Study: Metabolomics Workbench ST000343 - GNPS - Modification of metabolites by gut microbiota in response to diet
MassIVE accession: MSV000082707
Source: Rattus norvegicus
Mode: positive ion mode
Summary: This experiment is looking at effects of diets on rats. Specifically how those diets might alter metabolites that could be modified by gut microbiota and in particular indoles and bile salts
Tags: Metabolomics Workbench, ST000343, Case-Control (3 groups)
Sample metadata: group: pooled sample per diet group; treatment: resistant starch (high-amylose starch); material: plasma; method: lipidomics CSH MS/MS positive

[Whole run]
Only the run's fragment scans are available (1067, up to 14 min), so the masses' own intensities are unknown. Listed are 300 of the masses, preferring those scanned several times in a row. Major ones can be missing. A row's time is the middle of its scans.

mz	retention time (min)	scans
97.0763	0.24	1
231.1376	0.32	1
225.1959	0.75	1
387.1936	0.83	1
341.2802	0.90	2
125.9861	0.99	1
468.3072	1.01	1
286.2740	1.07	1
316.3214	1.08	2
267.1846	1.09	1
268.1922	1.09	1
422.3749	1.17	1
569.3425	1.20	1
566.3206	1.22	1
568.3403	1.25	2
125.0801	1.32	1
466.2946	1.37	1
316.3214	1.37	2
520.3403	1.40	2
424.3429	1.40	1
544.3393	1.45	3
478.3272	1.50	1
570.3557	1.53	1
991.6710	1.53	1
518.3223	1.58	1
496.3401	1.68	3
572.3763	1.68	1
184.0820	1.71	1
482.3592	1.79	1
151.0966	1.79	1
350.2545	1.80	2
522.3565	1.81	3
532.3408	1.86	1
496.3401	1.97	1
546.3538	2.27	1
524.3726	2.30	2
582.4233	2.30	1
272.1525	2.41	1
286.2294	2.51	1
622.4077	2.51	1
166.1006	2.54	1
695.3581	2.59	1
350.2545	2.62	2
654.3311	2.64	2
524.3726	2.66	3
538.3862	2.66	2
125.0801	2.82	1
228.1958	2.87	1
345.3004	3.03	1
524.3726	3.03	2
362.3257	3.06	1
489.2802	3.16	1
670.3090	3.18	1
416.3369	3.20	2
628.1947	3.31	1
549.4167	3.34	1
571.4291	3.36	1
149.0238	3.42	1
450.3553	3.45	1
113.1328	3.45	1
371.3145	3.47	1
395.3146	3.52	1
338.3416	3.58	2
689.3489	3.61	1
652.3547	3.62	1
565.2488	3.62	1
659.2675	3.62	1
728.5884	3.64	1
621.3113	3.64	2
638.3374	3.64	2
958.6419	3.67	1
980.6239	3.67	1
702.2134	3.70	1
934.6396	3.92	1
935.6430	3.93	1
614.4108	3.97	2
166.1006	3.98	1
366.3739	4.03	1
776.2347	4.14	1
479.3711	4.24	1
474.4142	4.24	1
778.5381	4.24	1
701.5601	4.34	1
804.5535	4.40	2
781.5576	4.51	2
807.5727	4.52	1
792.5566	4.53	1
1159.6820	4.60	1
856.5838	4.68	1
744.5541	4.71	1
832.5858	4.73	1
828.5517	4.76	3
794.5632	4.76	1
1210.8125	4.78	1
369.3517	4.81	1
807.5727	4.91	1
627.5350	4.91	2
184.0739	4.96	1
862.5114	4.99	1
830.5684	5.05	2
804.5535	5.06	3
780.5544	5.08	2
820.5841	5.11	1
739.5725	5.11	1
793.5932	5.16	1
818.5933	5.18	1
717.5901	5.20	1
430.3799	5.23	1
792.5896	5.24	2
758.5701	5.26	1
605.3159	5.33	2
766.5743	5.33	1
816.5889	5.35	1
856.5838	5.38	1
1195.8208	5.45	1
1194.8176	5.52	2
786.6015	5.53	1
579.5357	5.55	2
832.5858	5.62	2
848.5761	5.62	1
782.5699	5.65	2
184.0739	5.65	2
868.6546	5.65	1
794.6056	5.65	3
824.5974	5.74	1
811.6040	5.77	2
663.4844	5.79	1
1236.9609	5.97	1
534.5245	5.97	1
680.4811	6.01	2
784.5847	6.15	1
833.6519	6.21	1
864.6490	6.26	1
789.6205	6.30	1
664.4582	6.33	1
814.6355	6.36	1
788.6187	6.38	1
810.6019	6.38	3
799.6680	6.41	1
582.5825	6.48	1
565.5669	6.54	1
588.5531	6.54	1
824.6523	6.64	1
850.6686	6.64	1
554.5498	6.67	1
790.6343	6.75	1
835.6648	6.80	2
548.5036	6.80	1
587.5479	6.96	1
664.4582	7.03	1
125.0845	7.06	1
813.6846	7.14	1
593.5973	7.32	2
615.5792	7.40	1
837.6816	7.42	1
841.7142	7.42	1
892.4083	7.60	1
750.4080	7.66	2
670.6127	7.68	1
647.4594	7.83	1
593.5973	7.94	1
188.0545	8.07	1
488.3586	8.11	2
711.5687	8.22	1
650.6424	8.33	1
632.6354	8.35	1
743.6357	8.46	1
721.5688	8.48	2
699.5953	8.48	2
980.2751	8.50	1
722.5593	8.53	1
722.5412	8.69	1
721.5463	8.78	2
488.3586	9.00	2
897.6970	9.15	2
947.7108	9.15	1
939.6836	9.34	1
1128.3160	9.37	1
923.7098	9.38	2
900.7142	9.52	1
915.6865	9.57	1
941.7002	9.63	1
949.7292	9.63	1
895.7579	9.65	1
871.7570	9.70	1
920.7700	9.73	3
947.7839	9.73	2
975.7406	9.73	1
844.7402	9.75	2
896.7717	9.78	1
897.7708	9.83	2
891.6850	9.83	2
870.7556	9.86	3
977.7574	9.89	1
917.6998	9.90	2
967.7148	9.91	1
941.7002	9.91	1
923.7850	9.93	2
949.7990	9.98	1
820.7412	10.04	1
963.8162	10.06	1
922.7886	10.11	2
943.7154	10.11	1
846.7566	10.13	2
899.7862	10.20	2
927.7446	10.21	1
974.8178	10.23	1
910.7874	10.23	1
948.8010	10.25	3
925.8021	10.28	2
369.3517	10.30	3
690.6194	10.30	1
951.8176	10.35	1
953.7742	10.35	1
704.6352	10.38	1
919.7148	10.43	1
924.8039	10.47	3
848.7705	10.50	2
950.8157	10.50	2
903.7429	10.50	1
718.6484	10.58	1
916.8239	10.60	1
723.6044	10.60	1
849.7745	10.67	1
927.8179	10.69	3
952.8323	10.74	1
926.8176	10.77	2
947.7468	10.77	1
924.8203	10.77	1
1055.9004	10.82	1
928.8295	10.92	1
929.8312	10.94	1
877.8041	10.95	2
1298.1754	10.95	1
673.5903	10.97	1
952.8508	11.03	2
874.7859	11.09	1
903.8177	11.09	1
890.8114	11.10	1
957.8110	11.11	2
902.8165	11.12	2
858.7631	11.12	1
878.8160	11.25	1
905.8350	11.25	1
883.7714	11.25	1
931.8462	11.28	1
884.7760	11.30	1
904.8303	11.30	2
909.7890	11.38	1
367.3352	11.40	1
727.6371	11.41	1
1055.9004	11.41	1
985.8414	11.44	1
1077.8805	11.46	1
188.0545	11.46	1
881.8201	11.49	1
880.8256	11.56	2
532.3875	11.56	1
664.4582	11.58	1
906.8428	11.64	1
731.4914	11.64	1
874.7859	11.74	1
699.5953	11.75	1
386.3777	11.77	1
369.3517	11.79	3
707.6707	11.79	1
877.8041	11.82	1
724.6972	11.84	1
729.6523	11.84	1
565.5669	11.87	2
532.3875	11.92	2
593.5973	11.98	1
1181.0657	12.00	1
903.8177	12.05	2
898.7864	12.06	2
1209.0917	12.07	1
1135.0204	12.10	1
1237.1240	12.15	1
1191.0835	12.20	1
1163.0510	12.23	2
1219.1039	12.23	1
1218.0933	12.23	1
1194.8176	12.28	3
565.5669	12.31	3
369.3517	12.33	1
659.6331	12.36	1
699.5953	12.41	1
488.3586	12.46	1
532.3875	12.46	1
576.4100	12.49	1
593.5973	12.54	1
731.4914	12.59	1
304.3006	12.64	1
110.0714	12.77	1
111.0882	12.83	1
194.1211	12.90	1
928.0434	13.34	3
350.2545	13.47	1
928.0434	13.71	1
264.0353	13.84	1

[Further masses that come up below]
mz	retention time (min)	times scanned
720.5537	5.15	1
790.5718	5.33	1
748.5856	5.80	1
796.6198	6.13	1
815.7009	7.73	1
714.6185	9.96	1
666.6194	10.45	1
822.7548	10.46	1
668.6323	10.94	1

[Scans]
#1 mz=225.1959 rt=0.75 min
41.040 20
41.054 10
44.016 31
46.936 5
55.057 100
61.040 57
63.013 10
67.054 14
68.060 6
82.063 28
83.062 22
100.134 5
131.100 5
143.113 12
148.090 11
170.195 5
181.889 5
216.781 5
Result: Likely Dicyclohexylurea, O=C(NC1CCCCC1)NC1CCCCC1 (C13H24N2O, [M+H]+). Much of the strong signal is not assigned to this ion.

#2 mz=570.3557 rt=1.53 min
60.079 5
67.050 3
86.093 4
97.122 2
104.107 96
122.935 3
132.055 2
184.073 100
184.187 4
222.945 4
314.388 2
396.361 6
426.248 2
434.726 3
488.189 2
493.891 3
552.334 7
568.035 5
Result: Lipid: LPC 22:5 (C30H52NO7P, [M+H]+).
Peak formulas, by exact mass:
  104.107 = C5H14NO+
  184.073 = C5H15NO4P+
  396.361 = C28H46N+

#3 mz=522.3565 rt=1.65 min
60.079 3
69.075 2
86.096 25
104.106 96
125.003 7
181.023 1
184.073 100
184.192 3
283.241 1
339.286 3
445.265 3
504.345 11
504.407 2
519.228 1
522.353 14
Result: lysophosphatidylcholine; LPC 18:1; C26H52NO7P; [M+H]+. Double-bond position and branching are not determined.
Peak formulas, by exact mass:
  86.096 = C5H12N+
  104.106 = C5H14NO+
  184.073 = C5H15NO4P+
  504.345 = C26H51NO6P+
  522.353 = C26H53NO7P+ (precursor)

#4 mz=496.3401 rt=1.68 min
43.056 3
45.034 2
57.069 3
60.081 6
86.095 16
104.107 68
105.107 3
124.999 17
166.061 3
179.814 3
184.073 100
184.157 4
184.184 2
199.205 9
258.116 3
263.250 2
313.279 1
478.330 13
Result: Lipid: LPC 16:0 (C24H50NO7P, [M+H]+).
Peak formulas, by exact mass:
  60.081 = C3H10N+
  104.107 = C5H14NO+
  124.999 = C2H6O4P+
  184.073 = C5H15NO4P+
  199.205 = C13H27O+

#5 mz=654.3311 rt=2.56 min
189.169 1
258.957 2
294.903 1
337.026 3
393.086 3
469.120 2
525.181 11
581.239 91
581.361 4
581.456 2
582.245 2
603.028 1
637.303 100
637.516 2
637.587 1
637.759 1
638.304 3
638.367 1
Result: [M+NH4]+ of C33H50O8P2; best candidate, uncertain: CC(C)(C)c1ccc(OP2(=O)OCC3(CO2)COP(=O)(Oc2ccc(C(C)(C)C)cc2C(C)(C)C)OC3)c(C(C)(C)C)c1.
Candidates for C33H50O8P2 [M+NH4]+, with the chance of each:
  CC(C)(C)c1ccc(OP2(=O)OCC3(CO2)COP(=O)(Oc2ccc(C(C)(C)C)cc2C(C)(C)C)OC3)c(C(C)(C)C)c1, p=62%
  not listed, p=38%
Peak formulas, by exact mass:
  581.239 = C29H43O8P2+
  637.303 = C33H51O8P2+

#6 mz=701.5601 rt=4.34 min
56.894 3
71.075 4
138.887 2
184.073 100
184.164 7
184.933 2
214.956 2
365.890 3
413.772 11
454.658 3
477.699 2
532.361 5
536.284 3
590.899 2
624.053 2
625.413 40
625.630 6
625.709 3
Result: Level 3: SM 34:2;O2 | C39H77N2O6P | [M+H]+.
Peak formulas, by exact mass:
  184.073 = C5H15NO4P+

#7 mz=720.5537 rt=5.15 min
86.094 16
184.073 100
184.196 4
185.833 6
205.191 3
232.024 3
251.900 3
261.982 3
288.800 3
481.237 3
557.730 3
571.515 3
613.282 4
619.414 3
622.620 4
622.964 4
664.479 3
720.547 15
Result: Lipid: PC 31:0 (C39H78NO8P, [M+H]+).
Peak formulas, by exact mass:
  184.073 = C5H15NO4P+
  720.547 = C39H79NO8P+ (precursor)

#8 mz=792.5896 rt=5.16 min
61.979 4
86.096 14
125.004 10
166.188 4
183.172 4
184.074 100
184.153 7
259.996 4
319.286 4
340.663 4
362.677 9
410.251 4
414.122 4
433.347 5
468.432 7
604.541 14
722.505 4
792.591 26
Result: [M+H]+ of PC O-38:6, C46H82NO7P (rule-based lipid annotation).
Peak formulas, by exact mass:
  86.096 = C5H12N+
  433.347 = C31H45O+
  792.591 = C46H83NO7P+ (precursor)

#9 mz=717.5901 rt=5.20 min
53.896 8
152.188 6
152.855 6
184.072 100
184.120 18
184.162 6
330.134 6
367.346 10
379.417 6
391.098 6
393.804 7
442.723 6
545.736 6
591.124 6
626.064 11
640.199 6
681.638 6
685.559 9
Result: Level 3: SM 35:1;O2 | C40H81N2O6P | [M+H]+.
Peak formulas, by exact mass:
  184.072 = C5H15NO4P+

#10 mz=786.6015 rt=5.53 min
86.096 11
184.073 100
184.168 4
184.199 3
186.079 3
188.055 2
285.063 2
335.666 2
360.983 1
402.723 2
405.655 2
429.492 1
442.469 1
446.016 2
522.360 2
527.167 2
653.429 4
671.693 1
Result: Level 3: PC 36:2 | C44H84NO8P | [M+H]+.
Peak formulas, by exact mass:
  86.096 = C5H12N+
  184.073 = C5H15NO4P+

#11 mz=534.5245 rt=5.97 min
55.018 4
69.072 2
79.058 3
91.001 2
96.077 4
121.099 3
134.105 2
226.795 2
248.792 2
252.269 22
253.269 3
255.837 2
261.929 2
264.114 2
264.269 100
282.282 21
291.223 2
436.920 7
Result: The fragments point to ceramide: Cer 18:1;O2/17:0, C35H69NO3, [M+H-H2O]+. Double-bond positions are not determined.
Peak formulas, by exact mass:
  55.018 = C3H3O+
  252.269 = C17H34N+

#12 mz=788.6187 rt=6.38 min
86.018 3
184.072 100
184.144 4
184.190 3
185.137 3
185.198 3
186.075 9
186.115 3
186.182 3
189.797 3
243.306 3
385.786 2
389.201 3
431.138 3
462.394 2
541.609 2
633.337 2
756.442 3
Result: phosphatidylcholine; PC 36:1; C44H86NO8P; [M+H]+.
Peak formulas, by exact mass:
  186.075 = C8H12NO4+

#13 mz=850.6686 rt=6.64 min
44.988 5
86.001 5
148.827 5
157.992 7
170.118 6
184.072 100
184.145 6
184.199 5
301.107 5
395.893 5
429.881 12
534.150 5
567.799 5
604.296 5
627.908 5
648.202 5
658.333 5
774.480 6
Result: Lipid: PC O-42:5 (C50H92NO7P, [M+H]+).

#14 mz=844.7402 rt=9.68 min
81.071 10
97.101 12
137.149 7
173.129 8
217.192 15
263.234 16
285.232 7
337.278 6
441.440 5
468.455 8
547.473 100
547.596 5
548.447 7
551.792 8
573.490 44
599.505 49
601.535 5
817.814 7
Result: triacylglycerol; TG 50:4; C53H94O6; [M+NH4]+. Only the total of carbons and double bonds is known.
Peak formulas, by exact mass:
  97.101 = C7H13+
  468.455 = C33H58N+

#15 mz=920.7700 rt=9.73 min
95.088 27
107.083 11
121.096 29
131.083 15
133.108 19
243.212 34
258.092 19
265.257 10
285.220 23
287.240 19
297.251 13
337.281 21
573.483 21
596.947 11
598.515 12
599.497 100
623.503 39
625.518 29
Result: Level 3: TG 56:8 | C59H98O6 | [M+NH4]+.
Peak formulas, by exact mass:
  285.220 = C20H29O+
  623.503 = C41H67O4+
  625.518 = C41H69O4+

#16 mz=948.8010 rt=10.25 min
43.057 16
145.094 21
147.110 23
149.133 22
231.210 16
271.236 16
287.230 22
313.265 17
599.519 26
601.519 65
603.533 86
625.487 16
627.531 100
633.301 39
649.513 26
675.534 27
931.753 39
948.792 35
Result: Lipid: TG 58:8 (C61H102O6, [M+NH4]+).
Peak formulas, by exact mass:
  231.210 = C17H27+
  599.519 = C43H67O+
  601.519 = C39H69O4+
  603.533 = C39H71O4+
  627.531 = C41H71O4+
  675.534 = C45H71O4+
  948.792 = C61H106NO6+ (precursor)

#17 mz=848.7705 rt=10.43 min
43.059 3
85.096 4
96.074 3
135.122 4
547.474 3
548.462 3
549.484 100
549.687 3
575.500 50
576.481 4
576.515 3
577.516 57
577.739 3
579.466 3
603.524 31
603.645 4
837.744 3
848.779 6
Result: triacylglycerol; TG 50:2; C53H98O6; [M+NH4]+.
Peak formulas, by exact mass:
  549.484 = C35H65O4+
  575.500 = C37H67O4+
  577.516 = C37H69O4+

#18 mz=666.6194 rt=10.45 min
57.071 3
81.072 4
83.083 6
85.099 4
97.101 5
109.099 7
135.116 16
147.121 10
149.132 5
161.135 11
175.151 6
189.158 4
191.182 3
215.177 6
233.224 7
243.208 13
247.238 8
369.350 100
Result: Fragments are those of a cholesteryl ester. Mass fits CE 18:2, C45H76O2, as [M+NH4]+.
Peak formulas, by exact mass:
  97.101 = C7H13+
  135.116 = C10H15+
  149.132 = C11H17+
  369.350 = C27H45+

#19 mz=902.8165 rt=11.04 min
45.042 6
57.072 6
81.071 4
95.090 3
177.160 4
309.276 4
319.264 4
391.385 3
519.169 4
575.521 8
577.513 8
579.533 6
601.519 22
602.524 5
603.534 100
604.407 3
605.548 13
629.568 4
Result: [M+NH4]+ of TG 54:3, C57H104O6 (rule-based lipid annotation).
Peak formulas, by exact mass:
  575.521 = C34H71O6+
  579.533 = C37H71O4+
  601.519 = C39H69O4+
  603.534 = C39H71O4+
  605.548 = C39H73O4+
  629.568 = C38H77O6+

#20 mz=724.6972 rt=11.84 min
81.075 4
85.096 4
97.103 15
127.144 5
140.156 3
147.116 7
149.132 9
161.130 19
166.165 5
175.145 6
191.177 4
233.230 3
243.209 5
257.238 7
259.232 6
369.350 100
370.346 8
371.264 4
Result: cholesteryl ester; CE 22:1; C49H86O2; [M+NH4]+. The chain is known only by its carbons and double bonds.
Peak formulas, by exact mass:
  147.116 = C11H15+
  149.132 = C11H17+
  369.350 = C27H45+
  370.346 = C26H44N+

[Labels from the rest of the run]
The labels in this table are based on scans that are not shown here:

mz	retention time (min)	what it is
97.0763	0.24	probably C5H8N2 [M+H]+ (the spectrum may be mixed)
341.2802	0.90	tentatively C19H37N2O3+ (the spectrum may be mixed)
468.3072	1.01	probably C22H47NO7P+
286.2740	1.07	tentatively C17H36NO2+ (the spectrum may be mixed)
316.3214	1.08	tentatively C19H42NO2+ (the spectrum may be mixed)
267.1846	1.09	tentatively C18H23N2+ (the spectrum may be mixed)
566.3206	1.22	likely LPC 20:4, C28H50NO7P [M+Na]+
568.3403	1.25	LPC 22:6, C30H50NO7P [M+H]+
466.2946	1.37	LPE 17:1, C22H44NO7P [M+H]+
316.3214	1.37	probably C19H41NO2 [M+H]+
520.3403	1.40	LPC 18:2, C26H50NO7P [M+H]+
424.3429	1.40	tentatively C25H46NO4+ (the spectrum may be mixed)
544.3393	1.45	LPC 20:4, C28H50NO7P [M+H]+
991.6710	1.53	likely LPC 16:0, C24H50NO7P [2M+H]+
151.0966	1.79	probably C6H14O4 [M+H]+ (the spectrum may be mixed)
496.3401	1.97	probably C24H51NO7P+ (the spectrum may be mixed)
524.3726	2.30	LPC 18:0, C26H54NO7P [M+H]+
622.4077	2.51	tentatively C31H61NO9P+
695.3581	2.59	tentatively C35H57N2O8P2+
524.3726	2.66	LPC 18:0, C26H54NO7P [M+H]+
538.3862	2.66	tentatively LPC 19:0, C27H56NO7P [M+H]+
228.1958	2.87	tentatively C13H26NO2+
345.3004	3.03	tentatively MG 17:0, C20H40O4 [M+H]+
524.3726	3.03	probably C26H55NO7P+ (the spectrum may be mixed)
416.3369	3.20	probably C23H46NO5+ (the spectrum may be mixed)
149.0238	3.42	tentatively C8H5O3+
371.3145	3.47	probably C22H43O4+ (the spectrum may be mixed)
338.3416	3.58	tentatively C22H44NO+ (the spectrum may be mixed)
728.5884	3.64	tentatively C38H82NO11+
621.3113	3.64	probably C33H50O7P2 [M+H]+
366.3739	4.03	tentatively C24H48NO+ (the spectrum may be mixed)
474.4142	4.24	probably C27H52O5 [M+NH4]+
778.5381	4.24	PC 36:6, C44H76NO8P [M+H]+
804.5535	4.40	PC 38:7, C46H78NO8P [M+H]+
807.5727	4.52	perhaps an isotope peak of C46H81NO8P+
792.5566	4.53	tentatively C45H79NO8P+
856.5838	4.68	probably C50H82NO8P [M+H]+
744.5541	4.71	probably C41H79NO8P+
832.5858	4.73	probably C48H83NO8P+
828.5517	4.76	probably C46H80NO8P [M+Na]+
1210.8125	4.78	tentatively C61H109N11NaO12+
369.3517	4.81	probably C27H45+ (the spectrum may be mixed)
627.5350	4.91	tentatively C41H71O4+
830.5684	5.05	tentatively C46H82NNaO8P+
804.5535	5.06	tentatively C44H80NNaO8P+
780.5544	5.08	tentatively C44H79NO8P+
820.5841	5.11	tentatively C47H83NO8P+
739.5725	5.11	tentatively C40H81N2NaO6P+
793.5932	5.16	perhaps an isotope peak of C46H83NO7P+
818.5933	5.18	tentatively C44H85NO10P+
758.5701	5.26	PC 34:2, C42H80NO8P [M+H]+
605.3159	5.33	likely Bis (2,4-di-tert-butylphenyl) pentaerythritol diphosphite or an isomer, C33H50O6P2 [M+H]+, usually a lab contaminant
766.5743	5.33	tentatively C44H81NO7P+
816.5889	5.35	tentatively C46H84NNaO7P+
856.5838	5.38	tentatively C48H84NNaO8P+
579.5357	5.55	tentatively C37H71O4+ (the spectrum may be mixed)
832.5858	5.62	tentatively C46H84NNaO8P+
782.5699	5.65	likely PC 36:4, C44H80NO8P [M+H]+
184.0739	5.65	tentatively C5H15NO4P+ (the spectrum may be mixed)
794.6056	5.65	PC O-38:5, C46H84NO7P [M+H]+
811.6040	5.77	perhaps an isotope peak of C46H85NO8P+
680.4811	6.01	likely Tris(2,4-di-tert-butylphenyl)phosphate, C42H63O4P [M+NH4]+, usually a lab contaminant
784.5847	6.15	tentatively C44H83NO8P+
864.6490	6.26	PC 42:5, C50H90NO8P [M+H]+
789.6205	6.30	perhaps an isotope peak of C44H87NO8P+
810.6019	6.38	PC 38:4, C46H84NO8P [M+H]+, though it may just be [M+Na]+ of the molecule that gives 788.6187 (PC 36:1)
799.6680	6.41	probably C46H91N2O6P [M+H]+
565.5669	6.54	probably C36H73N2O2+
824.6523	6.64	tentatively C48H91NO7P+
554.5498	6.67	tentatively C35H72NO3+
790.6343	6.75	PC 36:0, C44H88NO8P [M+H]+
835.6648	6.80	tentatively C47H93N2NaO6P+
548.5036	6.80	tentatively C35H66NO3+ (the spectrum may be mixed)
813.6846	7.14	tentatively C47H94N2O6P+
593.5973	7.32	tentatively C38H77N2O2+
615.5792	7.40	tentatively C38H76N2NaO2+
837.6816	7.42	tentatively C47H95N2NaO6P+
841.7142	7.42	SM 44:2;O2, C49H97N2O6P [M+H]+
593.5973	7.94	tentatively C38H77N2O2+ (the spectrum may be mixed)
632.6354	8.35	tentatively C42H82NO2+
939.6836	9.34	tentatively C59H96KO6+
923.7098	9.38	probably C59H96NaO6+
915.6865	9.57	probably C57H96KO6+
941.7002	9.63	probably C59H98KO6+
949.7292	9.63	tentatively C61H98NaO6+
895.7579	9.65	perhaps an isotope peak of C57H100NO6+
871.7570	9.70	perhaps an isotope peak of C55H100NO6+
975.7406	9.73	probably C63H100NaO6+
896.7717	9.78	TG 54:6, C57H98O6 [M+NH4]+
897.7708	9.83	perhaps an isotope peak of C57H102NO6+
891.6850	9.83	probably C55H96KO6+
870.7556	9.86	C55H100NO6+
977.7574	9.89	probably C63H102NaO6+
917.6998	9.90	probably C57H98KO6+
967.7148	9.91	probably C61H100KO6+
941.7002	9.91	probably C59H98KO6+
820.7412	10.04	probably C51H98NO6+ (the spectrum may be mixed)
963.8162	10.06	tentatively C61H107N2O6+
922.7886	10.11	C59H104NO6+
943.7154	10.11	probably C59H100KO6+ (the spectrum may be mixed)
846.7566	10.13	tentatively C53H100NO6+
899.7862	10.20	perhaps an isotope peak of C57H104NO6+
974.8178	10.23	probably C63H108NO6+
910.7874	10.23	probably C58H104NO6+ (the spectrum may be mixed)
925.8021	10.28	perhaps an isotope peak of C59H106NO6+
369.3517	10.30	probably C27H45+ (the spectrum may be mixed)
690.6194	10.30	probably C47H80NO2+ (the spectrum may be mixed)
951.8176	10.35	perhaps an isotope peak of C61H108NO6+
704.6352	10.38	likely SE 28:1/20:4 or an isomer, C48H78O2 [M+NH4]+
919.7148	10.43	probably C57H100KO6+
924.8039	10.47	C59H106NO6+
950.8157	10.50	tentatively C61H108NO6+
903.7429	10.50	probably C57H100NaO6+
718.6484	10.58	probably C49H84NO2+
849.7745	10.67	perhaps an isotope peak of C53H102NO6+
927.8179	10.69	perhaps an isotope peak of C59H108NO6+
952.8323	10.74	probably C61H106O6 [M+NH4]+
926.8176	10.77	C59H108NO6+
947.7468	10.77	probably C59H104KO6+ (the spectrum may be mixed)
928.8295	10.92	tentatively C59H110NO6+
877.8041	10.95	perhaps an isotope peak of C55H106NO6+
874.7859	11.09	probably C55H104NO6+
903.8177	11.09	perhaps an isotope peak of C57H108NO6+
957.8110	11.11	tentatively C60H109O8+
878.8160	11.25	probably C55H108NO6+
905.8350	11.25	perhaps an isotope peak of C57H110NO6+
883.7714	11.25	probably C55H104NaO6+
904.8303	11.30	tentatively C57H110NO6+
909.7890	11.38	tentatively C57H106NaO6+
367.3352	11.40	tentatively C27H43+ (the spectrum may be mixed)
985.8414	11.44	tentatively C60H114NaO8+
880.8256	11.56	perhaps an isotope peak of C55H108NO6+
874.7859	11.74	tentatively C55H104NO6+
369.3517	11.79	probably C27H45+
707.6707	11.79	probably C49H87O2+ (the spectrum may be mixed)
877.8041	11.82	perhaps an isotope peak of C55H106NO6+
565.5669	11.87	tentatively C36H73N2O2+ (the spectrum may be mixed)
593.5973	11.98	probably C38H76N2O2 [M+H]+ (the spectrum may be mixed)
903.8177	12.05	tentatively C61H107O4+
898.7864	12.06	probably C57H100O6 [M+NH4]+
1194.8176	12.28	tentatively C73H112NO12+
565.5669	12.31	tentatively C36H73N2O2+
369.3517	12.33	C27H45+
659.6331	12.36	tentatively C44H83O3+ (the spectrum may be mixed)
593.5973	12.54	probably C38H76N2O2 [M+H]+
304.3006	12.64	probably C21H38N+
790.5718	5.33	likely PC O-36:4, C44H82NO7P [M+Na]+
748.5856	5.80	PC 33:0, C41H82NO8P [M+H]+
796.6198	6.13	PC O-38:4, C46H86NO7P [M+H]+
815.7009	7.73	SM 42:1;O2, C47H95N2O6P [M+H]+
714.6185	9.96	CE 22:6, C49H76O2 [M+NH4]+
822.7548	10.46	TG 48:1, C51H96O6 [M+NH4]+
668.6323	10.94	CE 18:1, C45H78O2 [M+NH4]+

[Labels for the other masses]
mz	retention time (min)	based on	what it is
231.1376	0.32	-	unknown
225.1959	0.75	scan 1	likely Dicyclohexylurea, C13H24N2O [M+H]+ (the spectrum may be mixed), usually a lab contaminant
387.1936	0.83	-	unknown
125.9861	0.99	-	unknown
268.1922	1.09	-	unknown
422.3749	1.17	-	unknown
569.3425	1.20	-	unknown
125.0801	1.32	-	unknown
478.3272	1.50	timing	probably [M+H-H2O]+ of the molecule that gives 991.6710 (likely LPC 16:0)
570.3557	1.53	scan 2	LPC 22:5, C30H52NO7P [M+H]+
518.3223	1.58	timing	probably [M+Na]+ of the molecule that gives 991.6710 (likely LPC 16:0)
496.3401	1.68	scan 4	LPC 16:0, C24H50NO7P [M+H]+
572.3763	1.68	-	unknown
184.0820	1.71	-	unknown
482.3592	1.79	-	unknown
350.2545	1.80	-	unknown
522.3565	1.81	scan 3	LPC 18:1, C26H52NO7P [M+H]+
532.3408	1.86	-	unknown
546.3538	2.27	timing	probably [M+Na]+ of the molecule that gives 524.3726 (LPC 18:0)
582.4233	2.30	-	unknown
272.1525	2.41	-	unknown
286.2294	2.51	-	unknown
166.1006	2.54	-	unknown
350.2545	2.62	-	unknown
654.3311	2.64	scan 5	tentatively CC(C)(C)c1ccc(OP2(=O)OCC3(CO2)COP(=O)(Oc2ccc(C(C)(C)C)cc2C(C)(C)C)OC3)c(C(C)(C)C)c1, C33H50O8P2 [M+NH4]+, usually a lab contaminant
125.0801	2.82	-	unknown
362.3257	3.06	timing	probably [M+NH4]+ of the molecule that gives 345.3004 (tentatively MG 17:0)
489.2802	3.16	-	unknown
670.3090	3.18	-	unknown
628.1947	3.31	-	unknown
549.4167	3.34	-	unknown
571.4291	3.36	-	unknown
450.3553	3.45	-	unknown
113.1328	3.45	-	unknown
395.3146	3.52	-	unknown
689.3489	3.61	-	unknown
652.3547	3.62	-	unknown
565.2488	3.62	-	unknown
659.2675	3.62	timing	probably [M+K]+ of the molecule that gives 621.3113 (C33H50O7P2)
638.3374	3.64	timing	probably [M+NH4]+ of the molecule that gives 621.3113 (C33H50O7P2)
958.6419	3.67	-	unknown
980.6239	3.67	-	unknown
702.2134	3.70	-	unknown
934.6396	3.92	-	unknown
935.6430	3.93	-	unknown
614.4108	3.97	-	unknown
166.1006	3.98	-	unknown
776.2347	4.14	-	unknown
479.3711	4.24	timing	probably [M+Na]+ of the molecule that gives 474.4142 (C27H52O5)
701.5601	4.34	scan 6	SM 34:2;O2, C39H77N2O6P [M+H]+
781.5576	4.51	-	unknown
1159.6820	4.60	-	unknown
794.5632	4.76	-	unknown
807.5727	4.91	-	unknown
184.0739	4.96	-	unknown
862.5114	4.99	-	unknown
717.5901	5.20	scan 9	SM 35:1;O2, C40H81N2O6P [M+H]+
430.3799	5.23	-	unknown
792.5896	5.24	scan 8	PC O-38:6, C46H82NO7P [M+H]+
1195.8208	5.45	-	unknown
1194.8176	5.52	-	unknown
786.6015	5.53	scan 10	PC 36:2, C44H84NO8P [M+H]+
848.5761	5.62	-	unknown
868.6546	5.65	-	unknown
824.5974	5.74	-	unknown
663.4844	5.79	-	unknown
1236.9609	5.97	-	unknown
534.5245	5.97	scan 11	Cer 18:1;O2/17:0, C35H69NO3 [M+H-H2O]+
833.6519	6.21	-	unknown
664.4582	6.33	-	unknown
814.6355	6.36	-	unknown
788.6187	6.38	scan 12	PC 36:1, C44H86NO8P [M+H]+
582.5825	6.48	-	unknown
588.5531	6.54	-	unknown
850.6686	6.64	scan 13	PC O-42:5, C50H92NO7P [M+H]+
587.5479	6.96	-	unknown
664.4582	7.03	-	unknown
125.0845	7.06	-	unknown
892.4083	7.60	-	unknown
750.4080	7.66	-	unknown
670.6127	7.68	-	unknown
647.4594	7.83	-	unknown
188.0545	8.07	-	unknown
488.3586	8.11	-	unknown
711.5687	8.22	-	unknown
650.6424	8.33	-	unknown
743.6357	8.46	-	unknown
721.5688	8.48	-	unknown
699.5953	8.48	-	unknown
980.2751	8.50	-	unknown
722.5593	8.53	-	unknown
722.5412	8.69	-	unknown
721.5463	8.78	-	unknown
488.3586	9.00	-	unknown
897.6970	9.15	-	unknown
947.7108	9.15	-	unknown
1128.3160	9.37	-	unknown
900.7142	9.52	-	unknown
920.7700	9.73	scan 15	TG 56:8, C59H98O6 [M+NH4]+
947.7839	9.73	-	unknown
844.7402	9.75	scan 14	TG 50:4, C53H94O6 [M+NH4]+
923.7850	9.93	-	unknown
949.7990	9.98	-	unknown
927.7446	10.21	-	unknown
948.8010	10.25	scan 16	TG 58:8, C61H102O6 [M+NH4]+
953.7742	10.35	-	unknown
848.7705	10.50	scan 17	TG 50:2, C53H98O6 [M+NH4]+
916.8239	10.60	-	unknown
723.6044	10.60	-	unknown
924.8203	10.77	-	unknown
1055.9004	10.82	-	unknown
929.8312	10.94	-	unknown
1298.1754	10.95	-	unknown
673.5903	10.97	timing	probably [M+Na]+ of the molecule that gives 668.6323 (CE 18:1)
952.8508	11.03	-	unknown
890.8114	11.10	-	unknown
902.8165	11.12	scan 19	TG 54:3, C57H104O6 [M+NH4]+
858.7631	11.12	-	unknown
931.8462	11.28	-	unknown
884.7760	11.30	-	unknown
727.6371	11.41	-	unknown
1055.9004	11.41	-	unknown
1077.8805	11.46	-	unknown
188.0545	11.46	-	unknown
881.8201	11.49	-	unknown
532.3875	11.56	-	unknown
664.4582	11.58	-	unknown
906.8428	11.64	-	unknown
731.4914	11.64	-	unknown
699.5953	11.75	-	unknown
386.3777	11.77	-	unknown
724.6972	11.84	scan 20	CE 22:1, C49H86O2 [M+NH4]+
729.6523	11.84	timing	probably [M+Na]+ of the molecule that gives 724.6972 (CE 22:1)
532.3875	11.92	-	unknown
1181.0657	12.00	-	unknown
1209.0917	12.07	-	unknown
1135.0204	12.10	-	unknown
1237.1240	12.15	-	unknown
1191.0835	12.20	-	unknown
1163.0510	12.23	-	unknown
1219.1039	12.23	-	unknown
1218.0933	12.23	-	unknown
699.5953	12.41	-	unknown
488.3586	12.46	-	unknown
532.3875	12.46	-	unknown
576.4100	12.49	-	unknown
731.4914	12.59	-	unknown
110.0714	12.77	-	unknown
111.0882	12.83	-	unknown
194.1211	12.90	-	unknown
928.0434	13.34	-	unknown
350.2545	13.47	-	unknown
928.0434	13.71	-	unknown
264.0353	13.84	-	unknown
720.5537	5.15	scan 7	PC 31:0, C39H78NO8P [M+H]+
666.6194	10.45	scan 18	CE 18:2, C45H76O2 [M+NH4]+

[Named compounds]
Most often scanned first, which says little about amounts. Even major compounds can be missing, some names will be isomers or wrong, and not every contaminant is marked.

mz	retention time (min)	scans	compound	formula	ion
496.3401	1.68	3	LPC 16:0	C24H50NO7P	[M+H]+
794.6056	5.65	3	PC O-38:5	C46H84NO7P	[M+H]+
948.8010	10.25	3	TG 58:8	C61H102O6	[M+NH4]+
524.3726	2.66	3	LPC 18:0	C26H54NO7P	[M+H]+
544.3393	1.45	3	LPC 20:4	C28H50NO7P	[M+H]+
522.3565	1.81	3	LPC 18:1	C26H52NO7P	[M+H]+
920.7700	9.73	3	TG 56:8	C59H98O6	[M+NH4]+
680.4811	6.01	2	likely Tris(2,4-di-tert-butylphenyl)phosphate, usually a lab contaminant	C42H63O4P	[M+NH4]+
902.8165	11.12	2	TG 54:3	C57H104O6	[M+NH4]+
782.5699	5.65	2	likely PC 36:4	C44H80NO8P	[M+H]+
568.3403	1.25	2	LPC 22:6	C30H50NO7P	[M+H]+
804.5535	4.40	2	PC 38:7	C46H78NO8P	[M+H]+
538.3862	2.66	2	tentatively LPC 19:0	C27H56NO7P	[M+H]+
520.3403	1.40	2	LPC 18:2	C26H50NO7P	[M+H]+
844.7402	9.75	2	TG 50:4	C53H94O6	[M+NH4]+
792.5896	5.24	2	PC O-38:6	C46H82NO7P	[M+H]+
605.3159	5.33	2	likely Bis (2,4-di-tert-butylphenyl) pentaerythritol diphosphite or an isomer, usually a lab contaminant	C33H50O6P2	[M+H]+
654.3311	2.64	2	tentatively CC(C)(C)c1ccc(OP2(=O)OCC3(CO2)COP(=O)(Oc2ccc(C(C)(C)C)cc2C(C)(C)C)OC3)c(C(C)(C)C)c1, usually a lab contaminant	C33H50O8P2	[M+NH4]+
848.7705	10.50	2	TG 50:2	C53H98O6	[M+NH4]+
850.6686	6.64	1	PC O-42:5	C50H92NO7P	[M+H]+
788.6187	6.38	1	PC 36:1	C44H86NO8P	[M+H]+
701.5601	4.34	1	SM 34:2;O2	C39H77N2O6P	[M+H]+
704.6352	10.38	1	likely SE 28:1/20:4 or an isomer	C48H78O2	[M+NH4]+
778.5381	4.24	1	PC 36:6	C44H76NO8P	[M+H]+
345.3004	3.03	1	tentatively MG 17:0	C20H40O4	[M+H]+
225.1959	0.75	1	likely Dicyclohexylurea (the spectrum may be mixed), usually a lab contaminant	C13H24N2O	[M+H]+
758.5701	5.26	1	PC 34:2	C42H80NO8P	[M+H]+
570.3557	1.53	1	LPC 22:5	C30H52NO7P	[M+H]+
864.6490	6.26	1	PC 42:5	C50H90NO8P	[M+H]+
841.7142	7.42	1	SM 44:2;O2	C49H97N2O6P	[M+H]+
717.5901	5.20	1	SM 35:1;O2	C40H81N2O6P	[M+H]+
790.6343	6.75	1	PC 36:0	C44H88NO8P	[M+H]+
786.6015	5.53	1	PC 36:2	C44H84NO8P	[M+H]+
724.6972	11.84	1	CE 22:1	C49H86O2	[M+NH4]+
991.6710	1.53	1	likely LPC 16:0	C24H50NO7P	[2M+H]+
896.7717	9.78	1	TG 54:6	C57H98O6	[M+NH4]+
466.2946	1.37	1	LPE 17:1	C22H44NO7P	[M+H]+
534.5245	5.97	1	Cer 18:1;O2/17:0	C35H69NO3	[M+H-H2O]+
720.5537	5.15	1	PC 31:0	C39H78NO8P	[M+H]+
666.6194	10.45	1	CE 18:2	C45H76O2	[M+NH4]+
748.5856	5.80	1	PC 33:0	C41H82NO8P	[M+H]+
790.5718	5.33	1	likely PC O-36:4	C44H82NO7P	[M+Na]+
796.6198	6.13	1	PC O-38:4	C46H86NO7P	[M+H]+
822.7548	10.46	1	TG 48:1	C51H96O6	[M+NH4]+
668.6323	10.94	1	CE 18:1	C45H78O2	[M+NH4]+
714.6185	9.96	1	CE 22:6	C49H76O2	[M+NH4]+
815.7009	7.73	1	SM 42:1;O2	C47H95N2O6P	[M+H]+